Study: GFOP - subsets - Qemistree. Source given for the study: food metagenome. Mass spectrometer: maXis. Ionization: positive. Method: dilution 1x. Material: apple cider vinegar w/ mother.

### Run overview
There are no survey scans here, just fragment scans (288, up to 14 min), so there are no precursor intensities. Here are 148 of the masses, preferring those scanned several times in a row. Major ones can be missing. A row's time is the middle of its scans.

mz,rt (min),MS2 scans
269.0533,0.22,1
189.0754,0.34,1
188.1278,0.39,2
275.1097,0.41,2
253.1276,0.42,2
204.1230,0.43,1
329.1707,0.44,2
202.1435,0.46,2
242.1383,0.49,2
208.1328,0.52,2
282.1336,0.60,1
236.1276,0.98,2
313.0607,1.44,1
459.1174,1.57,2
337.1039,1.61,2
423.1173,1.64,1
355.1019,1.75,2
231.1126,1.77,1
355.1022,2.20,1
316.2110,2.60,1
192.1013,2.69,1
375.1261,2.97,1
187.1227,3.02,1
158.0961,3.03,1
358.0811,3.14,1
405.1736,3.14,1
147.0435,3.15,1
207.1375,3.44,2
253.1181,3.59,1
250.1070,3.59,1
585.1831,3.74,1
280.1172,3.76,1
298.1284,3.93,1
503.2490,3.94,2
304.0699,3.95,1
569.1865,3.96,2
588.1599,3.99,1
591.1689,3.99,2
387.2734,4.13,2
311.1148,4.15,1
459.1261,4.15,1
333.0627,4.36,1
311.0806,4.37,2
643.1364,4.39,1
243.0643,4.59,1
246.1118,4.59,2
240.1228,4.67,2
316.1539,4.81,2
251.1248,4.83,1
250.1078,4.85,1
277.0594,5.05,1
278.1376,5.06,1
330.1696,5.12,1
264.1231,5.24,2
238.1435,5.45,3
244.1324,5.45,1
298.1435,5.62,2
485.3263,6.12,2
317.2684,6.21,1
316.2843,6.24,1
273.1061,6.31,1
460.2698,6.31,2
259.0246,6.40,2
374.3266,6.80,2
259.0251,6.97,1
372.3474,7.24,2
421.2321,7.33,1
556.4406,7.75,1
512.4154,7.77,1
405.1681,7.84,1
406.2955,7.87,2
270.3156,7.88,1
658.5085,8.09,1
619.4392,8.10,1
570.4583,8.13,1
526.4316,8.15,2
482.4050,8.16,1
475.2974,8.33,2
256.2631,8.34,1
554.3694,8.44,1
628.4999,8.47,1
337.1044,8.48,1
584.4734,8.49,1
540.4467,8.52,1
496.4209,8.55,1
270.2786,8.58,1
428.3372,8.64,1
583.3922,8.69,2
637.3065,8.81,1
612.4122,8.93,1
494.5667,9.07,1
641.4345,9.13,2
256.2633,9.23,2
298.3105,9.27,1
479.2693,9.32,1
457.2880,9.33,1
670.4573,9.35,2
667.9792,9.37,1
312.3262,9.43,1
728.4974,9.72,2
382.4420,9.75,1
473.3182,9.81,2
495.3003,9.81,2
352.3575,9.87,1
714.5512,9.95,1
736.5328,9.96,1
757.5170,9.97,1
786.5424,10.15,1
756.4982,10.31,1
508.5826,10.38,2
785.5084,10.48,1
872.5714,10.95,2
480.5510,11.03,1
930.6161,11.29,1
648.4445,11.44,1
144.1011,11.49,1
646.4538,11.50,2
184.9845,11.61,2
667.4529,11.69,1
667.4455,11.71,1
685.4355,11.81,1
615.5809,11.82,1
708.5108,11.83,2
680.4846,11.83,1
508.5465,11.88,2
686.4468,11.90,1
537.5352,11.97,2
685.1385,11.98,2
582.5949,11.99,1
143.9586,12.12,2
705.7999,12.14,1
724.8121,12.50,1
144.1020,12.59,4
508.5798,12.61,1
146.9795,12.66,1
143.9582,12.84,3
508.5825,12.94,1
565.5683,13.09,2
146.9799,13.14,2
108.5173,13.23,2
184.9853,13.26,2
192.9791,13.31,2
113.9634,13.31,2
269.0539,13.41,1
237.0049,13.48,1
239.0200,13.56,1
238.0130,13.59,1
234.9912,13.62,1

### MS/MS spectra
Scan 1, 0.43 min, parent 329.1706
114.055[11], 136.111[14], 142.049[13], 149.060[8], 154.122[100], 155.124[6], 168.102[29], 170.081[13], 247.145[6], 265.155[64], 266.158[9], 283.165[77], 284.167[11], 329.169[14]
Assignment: Likely formula C15H24N2O6 ([M+H]+, ion C15H25N2O6+). Confidence 0.92. Likely class: Carboxylic acids and derivatives.
Peak assignments:
329.169 = C15H25N2O6+ precursor
283.165 = C14H23N2O4+ (loss of CH2O2)
265.155 = C14H21N2O3+ (loss of CH2O2 + H2O)
247.145 = C14H19N2O2+
170.081 = C8H12NO3+
168.102 = C9H14NO2+
154.122 = C9H16NO+
149.060 = C9H9O2+
142.049 = C6H8NO3+
136.111 = C9H14N+
114.055 = C5H8NO2+

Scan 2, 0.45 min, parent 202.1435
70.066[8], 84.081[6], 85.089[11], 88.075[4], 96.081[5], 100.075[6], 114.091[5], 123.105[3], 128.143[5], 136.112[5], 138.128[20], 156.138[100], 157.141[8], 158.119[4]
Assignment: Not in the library, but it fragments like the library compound (CC(C)CC(NCCCCCC(=O)O)C(=O)O) offset by -44.0262 = -C2H4O. That gives C10H19NO3 ([M+H]+). The formula is firmer than the structure.
Peak assignments:
156.138 = C9H18NO+ (loss of CH2O2)
138.128 = C9H16N+ (loss of CH2O2 + H2O)
114.091 = C6H12NO+ (loss of C4H8O2)
96.081 = C6H10N+
88.075 = C4H10NO+

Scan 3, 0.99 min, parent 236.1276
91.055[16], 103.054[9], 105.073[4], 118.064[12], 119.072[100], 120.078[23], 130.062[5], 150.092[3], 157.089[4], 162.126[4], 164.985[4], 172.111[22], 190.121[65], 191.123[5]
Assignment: Likely formula C13H17NO3 ([M+H]+, ion C13H18NO3+). Confidence 0.95. Likely class: Carboxylic acids and derivatives.
Chance of each structure for C13H17NO3 [M+H]+:
CC(=O)C(C)NC(Cc1ccccc1)C(=O)O (in silico) 19%
none of these 81%
Peak assignments:
172.111 = C12H14N+ (loss of CH2O2 + H2O)
119.072 = C8H9N+•
118.064 = C8H8N+
103.054 = C8H7+
91.055 = C7H7+

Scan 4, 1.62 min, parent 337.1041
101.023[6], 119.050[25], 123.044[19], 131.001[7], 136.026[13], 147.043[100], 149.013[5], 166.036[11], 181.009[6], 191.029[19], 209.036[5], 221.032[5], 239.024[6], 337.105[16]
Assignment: Likely Diethylene glycol dibenzoate, O=C(OCCOCCOC(=O)c1ccccc1)c1ccccc1 (C18H18O5, [M+Na]+). This ion alone may not settle the call. Confidence 0.74.
Peak assignments:
337.105 = C18H18NaO5+ precursor
147.043 = C9H7O2+
123.044 = C7H7O2+ (piece *OC(=O)c1ccccc1)
119.050 = C8H7O+
101.023 = C4H5O3+

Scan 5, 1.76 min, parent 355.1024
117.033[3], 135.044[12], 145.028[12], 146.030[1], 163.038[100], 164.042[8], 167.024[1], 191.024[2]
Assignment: Level 2: Chlorogenic Acid | C16H18O9 | [M+H]+ | O=C(C=Cc1ccc(O)c(O)c1)OC1CC(O)(C(=O)O)CC(O)C1O Alternative with the same formula: Cryptochlorogenic acid (O=C(C=Cc1ccc(O)c(O)c1)OC1C(O)CC(O)(C(=O)O)CC1O). Class: Organooxygen compounds.
Peak assignments:
163.038 = C9H7O3+
145.028 = C9H5O2+
135.044 = C8H7O2+
117.033 = C8H5O+

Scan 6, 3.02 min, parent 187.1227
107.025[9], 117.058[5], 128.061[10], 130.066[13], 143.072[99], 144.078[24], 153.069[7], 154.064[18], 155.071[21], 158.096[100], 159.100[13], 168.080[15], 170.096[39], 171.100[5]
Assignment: [M+H]+ of C12H14N2; best candidate, uncertain: Tetrahydroharman, CC1NCCc2c1[nH]c1ccccc21. Confidence 0.63.
Chance of each structure for C12H14N2 [M+H]+:
Tetrahydroharman, CC1NCCc2c1[nH]c1ccccc21 63%
1-methyl-2,3,4,5-tetrahydro-1H-pyrido[4,3-b]indole, CC1NCCc2[nH]c3ccccc3c21 6%
none of these 31%
Peak assignments:
170.096 = C12H12N+ (loss of NH3)
158.096 = C11H12N+ (loss of CH3N)
143.072 = C10H9N+•
130.066 = C9H8N+ (loss of C3H7N)

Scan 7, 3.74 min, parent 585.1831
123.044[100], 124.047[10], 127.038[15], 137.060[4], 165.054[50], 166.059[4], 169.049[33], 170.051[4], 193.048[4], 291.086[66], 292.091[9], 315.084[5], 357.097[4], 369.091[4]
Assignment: Tentatively 3-hydroxyphloretin 2'-O-xylosylglucoside, O=C(CCc1ccc(O)c(O)c1)c1c(O)cc(O)cc1OC1OC(COC2OCC(O)C(O)C2O)C(O)C(O)C1O or a related isomer (C26H32O15, [M+H]+). Confidence 0.52.
Peak assignments:
357.097 = C19H17O7+
315.084 = C17H15O6+
291.086 = C15H15O6+
169.049 = C8H9O4+
165.054 = C9H9O3+
137.060 = C8H9O2+
127.038 = C6H7O3+
123.044 = C7H7O2+

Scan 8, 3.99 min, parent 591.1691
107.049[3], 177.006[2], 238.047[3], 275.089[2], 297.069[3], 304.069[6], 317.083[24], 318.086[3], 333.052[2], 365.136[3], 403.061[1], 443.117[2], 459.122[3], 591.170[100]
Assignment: Likely formula C26H32O14 ([M+Na]+, ion C26H32NaO14+). Confidence 0.93. Likely class: Flavonoids.
Chance of each structure for C26H32O14 [M+Na]+:
O=C(CCc1ccc(O)cc1)c1c(O)cc(O)cc1OC1OC(COC2OCC(O)C(O)C2O)C(O)C(O)C1O 8%
Phloretin xylosyl-galactoside, O=C(CCc1ccc(O)cc1)c1c(O)cc(O)cc1OC1OC(CO)C(O)C(O)C1OC1OC(CO)C(O)C1O 4%
none of these 88%
Peak assignments:
591.170 = C26H32NaO14+ precursor
403.061 = C17H16NaO10+
365.136 = C20H22NaO5+
304.069 = C17H13NaO4+•
275.089 = C13H16NaO5+
238.047 = C11H10O6+•
107.049 = C7H7O+

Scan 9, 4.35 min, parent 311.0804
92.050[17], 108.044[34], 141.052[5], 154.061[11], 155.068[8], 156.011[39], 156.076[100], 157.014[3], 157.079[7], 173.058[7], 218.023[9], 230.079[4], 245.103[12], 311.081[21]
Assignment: Likely Sulfadimethoxine, COc1cc(NS(=O)(=O)c2ccc(N)cc2)nc(OC)n1 (C12H14N4O4S, [M+H]+). Confidence 0.79. Likely class: Benzene and substituted derivatives.
Chance of each structure for C12H14N4O4S [M+H]+:
Sulfadimethoxine, COc1cc(NS(=O)(=O)c2ccc(N)cc2)nc(OC)n1 79%
sulphamoprine, COc1cc(OC)nc(NS(=O)(=O)c2ccc(N)cc2)n1 9%
Sulfadoxine, COc1ncnc(NS(=O)(=O)c2ccc(N)cc2)c1OC 5%
none of these 7%
Peak assignments:
311.081 = C12H15N4O4S+ precursor
245.103 = C12H13N4O2+ (loss of H2O2S)
218.023 = C6H8N3O4S+ (piece *S(=O)(=O)Nc1cc(OC)nc(OC)n1)
156.076 = C6H10N3O2+ (piece *Nc1cc(OC)nc(OC)n1)
156.011 = C6H6NO2S+ (piece *S(=O)(=O)c1ccc(N)cc1)
154.061 = C6H8N3O2+ (piece *Nc1cc(OC)nc(OC)n1)
108.044 = C6H6NO+
92.050 = C6H6N+ (piece *c1ccc(N)cc1)

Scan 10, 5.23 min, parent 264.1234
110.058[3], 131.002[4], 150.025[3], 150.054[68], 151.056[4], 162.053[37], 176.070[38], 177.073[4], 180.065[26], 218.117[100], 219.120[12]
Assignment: Likely formula C14H17NO4 ([M+H]+, ion C14H18NO4+). Confidence 0.96. Likely class: Carboxylic acids and derivatives.
Peak assignments:
218.117 = C13H16NO2+ (loss of CH2O2)
180.065 = C9H10NO3+ (loss of C5H8O)
176.070 = C10H10NO2+ (loss of C4H8O2)
150.054 = C8H8NO2+

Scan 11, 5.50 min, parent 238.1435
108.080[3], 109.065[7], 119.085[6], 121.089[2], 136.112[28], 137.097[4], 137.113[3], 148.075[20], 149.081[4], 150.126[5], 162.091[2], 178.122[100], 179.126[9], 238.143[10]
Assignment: Likely formula C13H19NO3 ([M+H]+, ion C13H20NO3+). Confidence 0.89.
Peak assignments:
238.143 = C13H20NO3+ precursor
178.122 = C11H16NO+ (loss of C2H4O2)
148.075 = C9H10NO+ (loss of C4H10O2)
137.097 = C9H13O+
136.112 = C9H14N+
119.085 = C9H11+
109.065 = C7H9O+

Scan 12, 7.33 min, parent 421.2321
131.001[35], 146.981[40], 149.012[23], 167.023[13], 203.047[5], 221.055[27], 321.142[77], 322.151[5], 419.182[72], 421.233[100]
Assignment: Tri(butoxyethyl)phosphate, CCCCOCCOP(=O)(OCCOCCCC)OCCOCCCC; C18H39O7P, [M+Na]+. No standard was run. Confidence 0.91. Likely class: Organic phosphoric acids and derivatives.
Chance of each structure for C18H39O7P [M+Na]+:
Tri(butoxyethyl)phosphate, CCCCOCCOP(=O)(OCCOCCCC)OCCOCCCC 91%
none of these 9%
Peak assignments:
421.233 = C18H39NaO7P+ precursor
321.142 = C12H27NaO6P+
221.055 = C6H15NaO5P+
146.981 = C2H5NaO4P+

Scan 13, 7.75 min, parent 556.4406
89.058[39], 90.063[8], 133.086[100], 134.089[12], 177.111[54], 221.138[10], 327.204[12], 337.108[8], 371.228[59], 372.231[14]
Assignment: [M+NH4]+ of C28H58O9; probably Octaethylene glycol monododecyl ether, CCCCCCCCCCCCOCCOCCOCCOCCOCCOCCOCCOCCO or a near isomer. Confidence 0.73.
Peak assignments:
371.228 = C16H35O9+
221.138 = C10H21O5+
177.111 = C8H17O4+
133.086 = C6H13O3+

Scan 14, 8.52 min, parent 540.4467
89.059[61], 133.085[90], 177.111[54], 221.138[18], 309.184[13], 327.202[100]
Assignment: Tentatively CCCCCCCCCCCCCCOCCOCCOCCOCCOCCOCCOCCO or a related isomer (C28H58O8, [M+NH4]+). Confidence 0.59.
Peak assignments:
327.202 = C14H31O8+

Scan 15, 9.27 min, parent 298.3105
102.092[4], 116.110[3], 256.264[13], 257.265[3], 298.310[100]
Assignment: Tentatively N-ethylheptadecanamide, CCCCCCCCCCCCCCCCC(=O)NCC or a related isomer (C19H39NO, [M+H]+). Confidence 0.51. Likely class: Fatty Acyls.
Peak assignments:
298.310 = C19H40NO+ precursor
256.264 = C16H34NO+ (loss of C3H6)
102.092 = C5H12NO+

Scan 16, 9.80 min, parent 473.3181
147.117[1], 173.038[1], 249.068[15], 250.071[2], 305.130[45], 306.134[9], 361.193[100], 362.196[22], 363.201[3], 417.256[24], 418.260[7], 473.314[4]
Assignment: Likely formula C29H45O3P ([M+H]+, ion C29H46O3P+). Confidence 0.94. Likely class: Benzene and substituted derivatives.
Chance of each structure for C29H45O3P [M+H]+:
CC(C)(C)c1ccc(OP(C)(=O)Oc2ccc(C(C)(C)C)cc2C(C)(C)C)c(C(C)(C)C)c1 25%
bis(2,4-ditert-butylphenyl) methyl phosphite, COP(Oc1ccc(C(C)(C)C)cc1C(C)(C)C)Oc1ccc(C(C)(C)C)cc1C(C)(C)C 14%
Cc1cc(C(C)(C)C)c(OP(O)Oc2ccc(C(C)(C)C)cc2C(C)(C)C)c(C(C)(C)C)c1 11%
none of these 50%
Peak assignments:
473.314 = C29H46O3P+ precursor
417.256 = C25H38O3P+ (loss of C4H8)
361.193 = C21H30O3P+
305.130 = C17H22O3P+
249.068 = C13H14O3P+

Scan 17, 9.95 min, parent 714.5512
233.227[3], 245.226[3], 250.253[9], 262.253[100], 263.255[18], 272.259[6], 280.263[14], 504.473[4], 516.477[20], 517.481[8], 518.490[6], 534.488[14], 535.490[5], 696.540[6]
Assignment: A weak lead: HexCer 34:2;O3, C40H75NO9, [M+H]+. Confidence 0.53.
Peak assignments:
696.540 = C40H74NO8+ (loss of H2O)
534.488 = C34H64NO3+
518.490 = C34H64NO2+
516.477 = C34H62NO2+
280.263 = C18H34NO+
272.259 = C16H34NO2+
262.253 = C18H32N+
250.253 = C17H32N+

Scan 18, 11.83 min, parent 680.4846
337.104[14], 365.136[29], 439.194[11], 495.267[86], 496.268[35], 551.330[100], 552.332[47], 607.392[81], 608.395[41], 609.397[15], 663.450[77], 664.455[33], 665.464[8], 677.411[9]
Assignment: Likely Tris(2,4-di-tert-butylphenyl)phosphate, CC(C)(C)c1ccc(OP(=O)(Oc2ccc(C(C)(C)C)cc2C(C)(C)C)Oc2ccc(C(C)(C)C)cc2C(C)(C)C)c(C(C)(C)C)c1 (C42H63O4P, [M+NH4]+). Confidence 0.82.
Chance of each structure for C42H63O4P [M+NH4]+:
Tris(2,4-di-tert-butylphenyl)phosphate, CC(C)(C)c1ccc(OP(=O)(Oc2ccc(C(C)(C)C)cc2C(C)(C)C)Oc2ccc(C(C)(C)C)cc2C(C)(C)C)c(C(C)(C)C)c1 82%
none of these 18%
Peak assignments:
663.450 = C42H64O4P+ (loss of NH3)
607.392 = C38H56O4P+ (loss of C4H11N)
551.330 = C34H48O4P+
495.267 = C30H40O4P+

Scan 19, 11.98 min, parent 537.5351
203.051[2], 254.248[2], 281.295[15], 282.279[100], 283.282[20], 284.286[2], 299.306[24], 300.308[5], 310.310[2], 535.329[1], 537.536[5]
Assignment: Tentatively N-[2-(hexadecanoylamino)ethyl]hexadecanamide, CCCCCCCCCCCCCCCC(=O)NCCNC(=O)CCCCCCCCCCCCCCC or a related isomer (C34H68N2O2, [M+H]+). Confidence 0.68. Likely class: Fatty Acyls.
Peak assignments:
537.536 = C34H69N2O2+ precursor
299.306 = C18H39N2O+
282.279 = C18H36NO+
281.295 = C18H37N2+

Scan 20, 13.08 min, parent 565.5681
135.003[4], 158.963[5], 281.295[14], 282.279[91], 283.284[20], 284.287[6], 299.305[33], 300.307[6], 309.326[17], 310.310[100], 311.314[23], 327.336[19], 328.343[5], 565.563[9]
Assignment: [M+H]+ of C36H72N2O2; probably N-[2-(hexadecanoylamino)ethyl]octadecanamide, CCCCCCCCCCCCCCCCCC(=O)NCCNC(=O)CCCCCCCCCCCCCCC or a near isomer. Confidence 0.73. Likely class: Fatty Acyls.
Peak assignments:
565.563 = C36H73N2O2+ precursor
327.336 = C20H43N2O+
310.310 = C20H40NO+
309.326 = C20H41N2+
299.305 = C18H39N2O+
282.279 = C18H36NO+
281.295 = C18H37N2+

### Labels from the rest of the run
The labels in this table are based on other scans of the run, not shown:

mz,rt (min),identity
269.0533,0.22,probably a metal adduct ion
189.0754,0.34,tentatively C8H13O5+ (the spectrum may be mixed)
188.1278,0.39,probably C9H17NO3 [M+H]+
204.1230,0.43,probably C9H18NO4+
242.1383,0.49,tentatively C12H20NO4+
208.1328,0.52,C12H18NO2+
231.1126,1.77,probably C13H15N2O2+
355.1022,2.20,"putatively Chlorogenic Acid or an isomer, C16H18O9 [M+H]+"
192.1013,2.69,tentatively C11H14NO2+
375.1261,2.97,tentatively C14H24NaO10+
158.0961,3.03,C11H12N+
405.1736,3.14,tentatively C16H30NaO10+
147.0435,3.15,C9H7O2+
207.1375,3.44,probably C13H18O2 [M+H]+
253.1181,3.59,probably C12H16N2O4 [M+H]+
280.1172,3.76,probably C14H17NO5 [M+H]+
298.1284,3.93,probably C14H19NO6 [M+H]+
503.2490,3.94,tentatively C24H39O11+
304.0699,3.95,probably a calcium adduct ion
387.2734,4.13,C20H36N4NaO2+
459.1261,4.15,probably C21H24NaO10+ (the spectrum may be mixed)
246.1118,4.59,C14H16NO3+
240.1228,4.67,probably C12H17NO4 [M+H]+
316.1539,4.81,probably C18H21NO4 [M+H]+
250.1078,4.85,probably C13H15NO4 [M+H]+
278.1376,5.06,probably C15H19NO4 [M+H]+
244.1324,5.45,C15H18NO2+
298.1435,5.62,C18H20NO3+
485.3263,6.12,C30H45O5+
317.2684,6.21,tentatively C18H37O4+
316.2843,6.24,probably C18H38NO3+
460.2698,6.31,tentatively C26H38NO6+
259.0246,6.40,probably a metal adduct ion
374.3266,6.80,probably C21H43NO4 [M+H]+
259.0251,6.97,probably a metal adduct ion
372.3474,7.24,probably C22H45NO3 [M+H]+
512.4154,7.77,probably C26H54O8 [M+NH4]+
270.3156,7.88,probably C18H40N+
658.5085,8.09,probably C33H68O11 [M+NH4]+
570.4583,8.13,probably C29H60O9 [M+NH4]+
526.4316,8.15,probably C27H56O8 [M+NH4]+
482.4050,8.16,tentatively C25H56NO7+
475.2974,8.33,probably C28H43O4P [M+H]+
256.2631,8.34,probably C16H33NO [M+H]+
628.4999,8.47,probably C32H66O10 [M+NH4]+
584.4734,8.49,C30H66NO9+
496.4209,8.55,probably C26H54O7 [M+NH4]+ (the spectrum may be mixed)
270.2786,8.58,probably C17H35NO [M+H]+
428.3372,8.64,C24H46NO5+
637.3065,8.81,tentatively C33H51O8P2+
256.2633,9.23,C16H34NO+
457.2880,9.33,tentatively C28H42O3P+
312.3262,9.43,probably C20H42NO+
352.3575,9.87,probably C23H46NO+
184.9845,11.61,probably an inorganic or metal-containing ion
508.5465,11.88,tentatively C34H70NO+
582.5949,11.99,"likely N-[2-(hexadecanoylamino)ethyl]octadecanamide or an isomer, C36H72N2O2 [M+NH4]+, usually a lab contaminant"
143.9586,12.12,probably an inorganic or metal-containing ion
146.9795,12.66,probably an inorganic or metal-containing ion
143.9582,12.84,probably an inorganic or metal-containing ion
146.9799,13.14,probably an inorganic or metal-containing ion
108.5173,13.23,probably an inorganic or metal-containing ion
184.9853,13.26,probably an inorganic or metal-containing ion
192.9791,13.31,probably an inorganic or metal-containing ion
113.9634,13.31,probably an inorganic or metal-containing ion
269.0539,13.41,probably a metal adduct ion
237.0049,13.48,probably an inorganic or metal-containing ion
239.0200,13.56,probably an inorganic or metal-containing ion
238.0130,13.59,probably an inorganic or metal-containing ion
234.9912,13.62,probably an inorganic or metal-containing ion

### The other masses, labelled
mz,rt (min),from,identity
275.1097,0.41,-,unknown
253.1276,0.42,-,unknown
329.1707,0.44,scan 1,probably C15H24N2O6 [M+H]+
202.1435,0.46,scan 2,probably C10H19NO3 [M+H]+
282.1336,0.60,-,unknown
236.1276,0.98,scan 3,probably C13H17NO3 [M+H]+
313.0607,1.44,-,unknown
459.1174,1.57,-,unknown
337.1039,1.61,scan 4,"likely Diethylene glycol dibenzoate, C18H18O5 [M+Na]+, usually a lab contaminant"
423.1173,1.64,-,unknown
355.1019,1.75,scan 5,"putatively Chlorogenic Acid or an isomer, C16H18O9 [M+H]+"
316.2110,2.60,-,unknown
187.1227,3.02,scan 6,"tentatively Tetrahydroharman, C12H14N2 [M+H]+"
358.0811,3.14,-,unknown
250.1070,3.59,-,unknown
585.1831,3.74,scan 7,"tentatively 3-hydroxyphloretin 2'-O-xylosylglucoside or an isomer, C26H32O15 [M+H]+"
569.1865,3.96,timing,probably [M+H]+ of the molecule that gives 591.1689 (C26H32O14)
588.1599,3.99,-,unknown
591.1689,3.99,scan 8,probably C26H32O14 [M+Na]+
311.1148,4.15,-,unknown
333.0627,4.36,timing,"probably [M+Na]+ of the molecule that gives 311.0806 (likely Sulfadimethoxine), often an added standard"
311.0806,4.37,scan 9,"likely Sulfadimethoxine, C12H14N4O4S [M+H]+, often an added standard"
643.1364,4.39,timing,"probably [2M+Na]+ of the molecule that gives 311.0806 (likely Sulfadimethoxine), often an added standard"
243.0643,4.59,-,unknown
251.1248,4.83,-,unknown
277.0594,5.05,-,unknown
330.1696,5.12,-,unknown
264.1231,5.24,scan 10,probably C14H17NO4 [M+H]+
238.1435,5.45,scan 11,probably C13H19NO3 [M+H]+
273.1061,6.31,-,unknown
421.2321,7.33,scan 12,"Tri(butoxyethyl)phosphate, C18H39O7P [M+Na]+, usually a lab contaminant"
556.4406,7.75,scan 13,"likely Octaethylene glycol monododecyl ether or an isomer, C28H58O9 [M+NH4]+, usually a lab contaminant"
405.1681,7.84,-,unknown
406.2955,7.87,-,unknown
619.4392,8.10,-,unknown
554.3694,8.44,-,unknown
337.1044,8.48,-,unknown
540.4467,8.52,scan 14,"tentatively CCCCCCCCCCCCCCOCCOCCOCCOCCOCCOCCOCCO or an isomer, C28H58O8 [M+NH4]+, usually a lab contaminant"
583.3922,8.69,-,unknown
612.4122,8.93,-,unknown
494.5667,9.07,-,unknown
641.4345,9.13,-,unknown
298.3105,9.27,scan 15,"tentatively N-ethylheptadecanamide or an isomer, C19H39NO [M+H]+, usually a lab contaminant"
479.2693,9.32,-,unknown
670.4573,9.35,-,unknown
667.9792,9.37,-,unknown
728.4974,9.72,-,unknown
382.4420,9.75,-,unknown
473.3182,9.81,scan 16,probably C29H45O3P [M+H]+
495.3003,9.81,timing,probably [M+Na]+ of the molecule that gives 473.3182 (C29H45O3P)
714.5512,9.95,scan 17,"tentatively HexCer 34:2;O3, C40H75NO9 [M+H]+"
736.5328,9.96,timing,probably [M+Na]+ of the molecule that gives 714.5512 (tentatively HexCer 34:2;O3)
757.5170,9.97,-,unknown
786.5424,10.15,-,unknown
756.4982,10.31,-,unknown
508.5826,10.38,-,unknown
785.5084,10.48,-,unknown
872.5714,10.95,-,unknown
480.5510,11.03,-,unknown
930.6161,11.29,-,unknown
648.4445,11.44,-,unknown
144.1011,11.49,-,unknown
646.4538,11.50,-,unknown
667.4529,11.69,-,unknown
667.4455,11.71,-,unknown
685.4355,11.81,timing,"probably [M+Na]+ of the molecule that gives 680.4846 (likely Tris(2,4-di-tert-butylphenyl)phosphate), usually a lab contaminant"
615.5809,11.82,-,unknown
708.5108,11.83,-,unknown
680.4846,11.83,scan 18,"likely Tris(2,4-di-tert-butylphenyl)phosphate, C42H63O4P [M+NH4]+, usually a lab contaminant"
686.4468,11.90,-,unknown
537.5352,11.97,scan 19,"tentatively N-[2-(hexadecanoylamino)ethyl]hexadecanamide or an isomer, C34H68N2O2 [M+H]+, usually a lab contaminant"
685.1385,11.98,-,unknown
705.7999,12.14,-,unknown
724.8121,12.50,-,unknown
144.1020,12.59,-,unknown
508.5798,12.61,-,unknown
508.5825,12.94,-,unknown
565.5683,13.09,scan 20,"likely N-[2-(hexadecanoylamino)ethyl]octadecanamide or an isomer, C36H72N2O2 [M+H]+, usually a lab contaminant"

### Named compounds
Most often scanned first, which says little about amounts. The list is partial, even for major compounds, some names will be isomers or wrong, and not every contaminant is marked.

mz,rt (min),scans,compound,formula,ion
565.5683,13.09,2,"likely N-[2-(hexadecanoylamino)ethyl]octadecanamide or an isomer, usually a lab contaminant",C36H72N2O2,[M+H]+
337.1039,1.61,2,"likely Diethylene glycol dibenzoate, usually a lab contaminant",C18H18O5,[M+Na]+
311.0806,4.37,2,"likely Sulfadimethoxine, often an added standard",C12H14N4O4S,[M+H]+
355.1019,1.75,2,putatively Chlorogenic Acid or an isomer,C16H18O9,[M+H]+
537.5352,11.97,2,"tentatively N-[2-(hexadecanoylamino)ethyl]hexadecanamide or an isomer, usually a lab contaminant",C34H68N2O2,[M+H]+
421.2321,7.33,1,"Tri(butoxyethyl)phosphate, usually a lab contaminant",C18H39O7P,[M+Na]+
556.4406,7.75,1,"likely Octaethylene glycol monododecyl ether or an isomer, usually a lab contaminant",C28H58O9,[M+NH4]+
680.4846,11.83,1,"likely Tris(2,4-di-tert-butylphenyl)phosphate, usually a lab contaminant",C42H63O4P,[M+NH4]+
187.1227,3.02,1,tentatively Tetrahydroharman,C12H14N2,[M+H]+
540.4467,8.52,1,"tentatively CCCCCCCCCCCCCCOCCOCCOCCOCCOCCOCCOCCO or an isomer, usually a lab contaminant",C28H58O8,[M+NH4]+
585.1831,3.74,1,tentatively 3-hydroxyphloretin 2'-O-xylosylglucoside or an isomer,C26H32O15,[M+H]+
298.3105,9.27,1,"tentatively N-ethylheptadecanamide or an isomer, usually a lab contaminant",C19H39NO,[M+H]+
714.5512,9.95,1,tentatively HexCer 34:2;O3,C40H75NO9,[M+H]+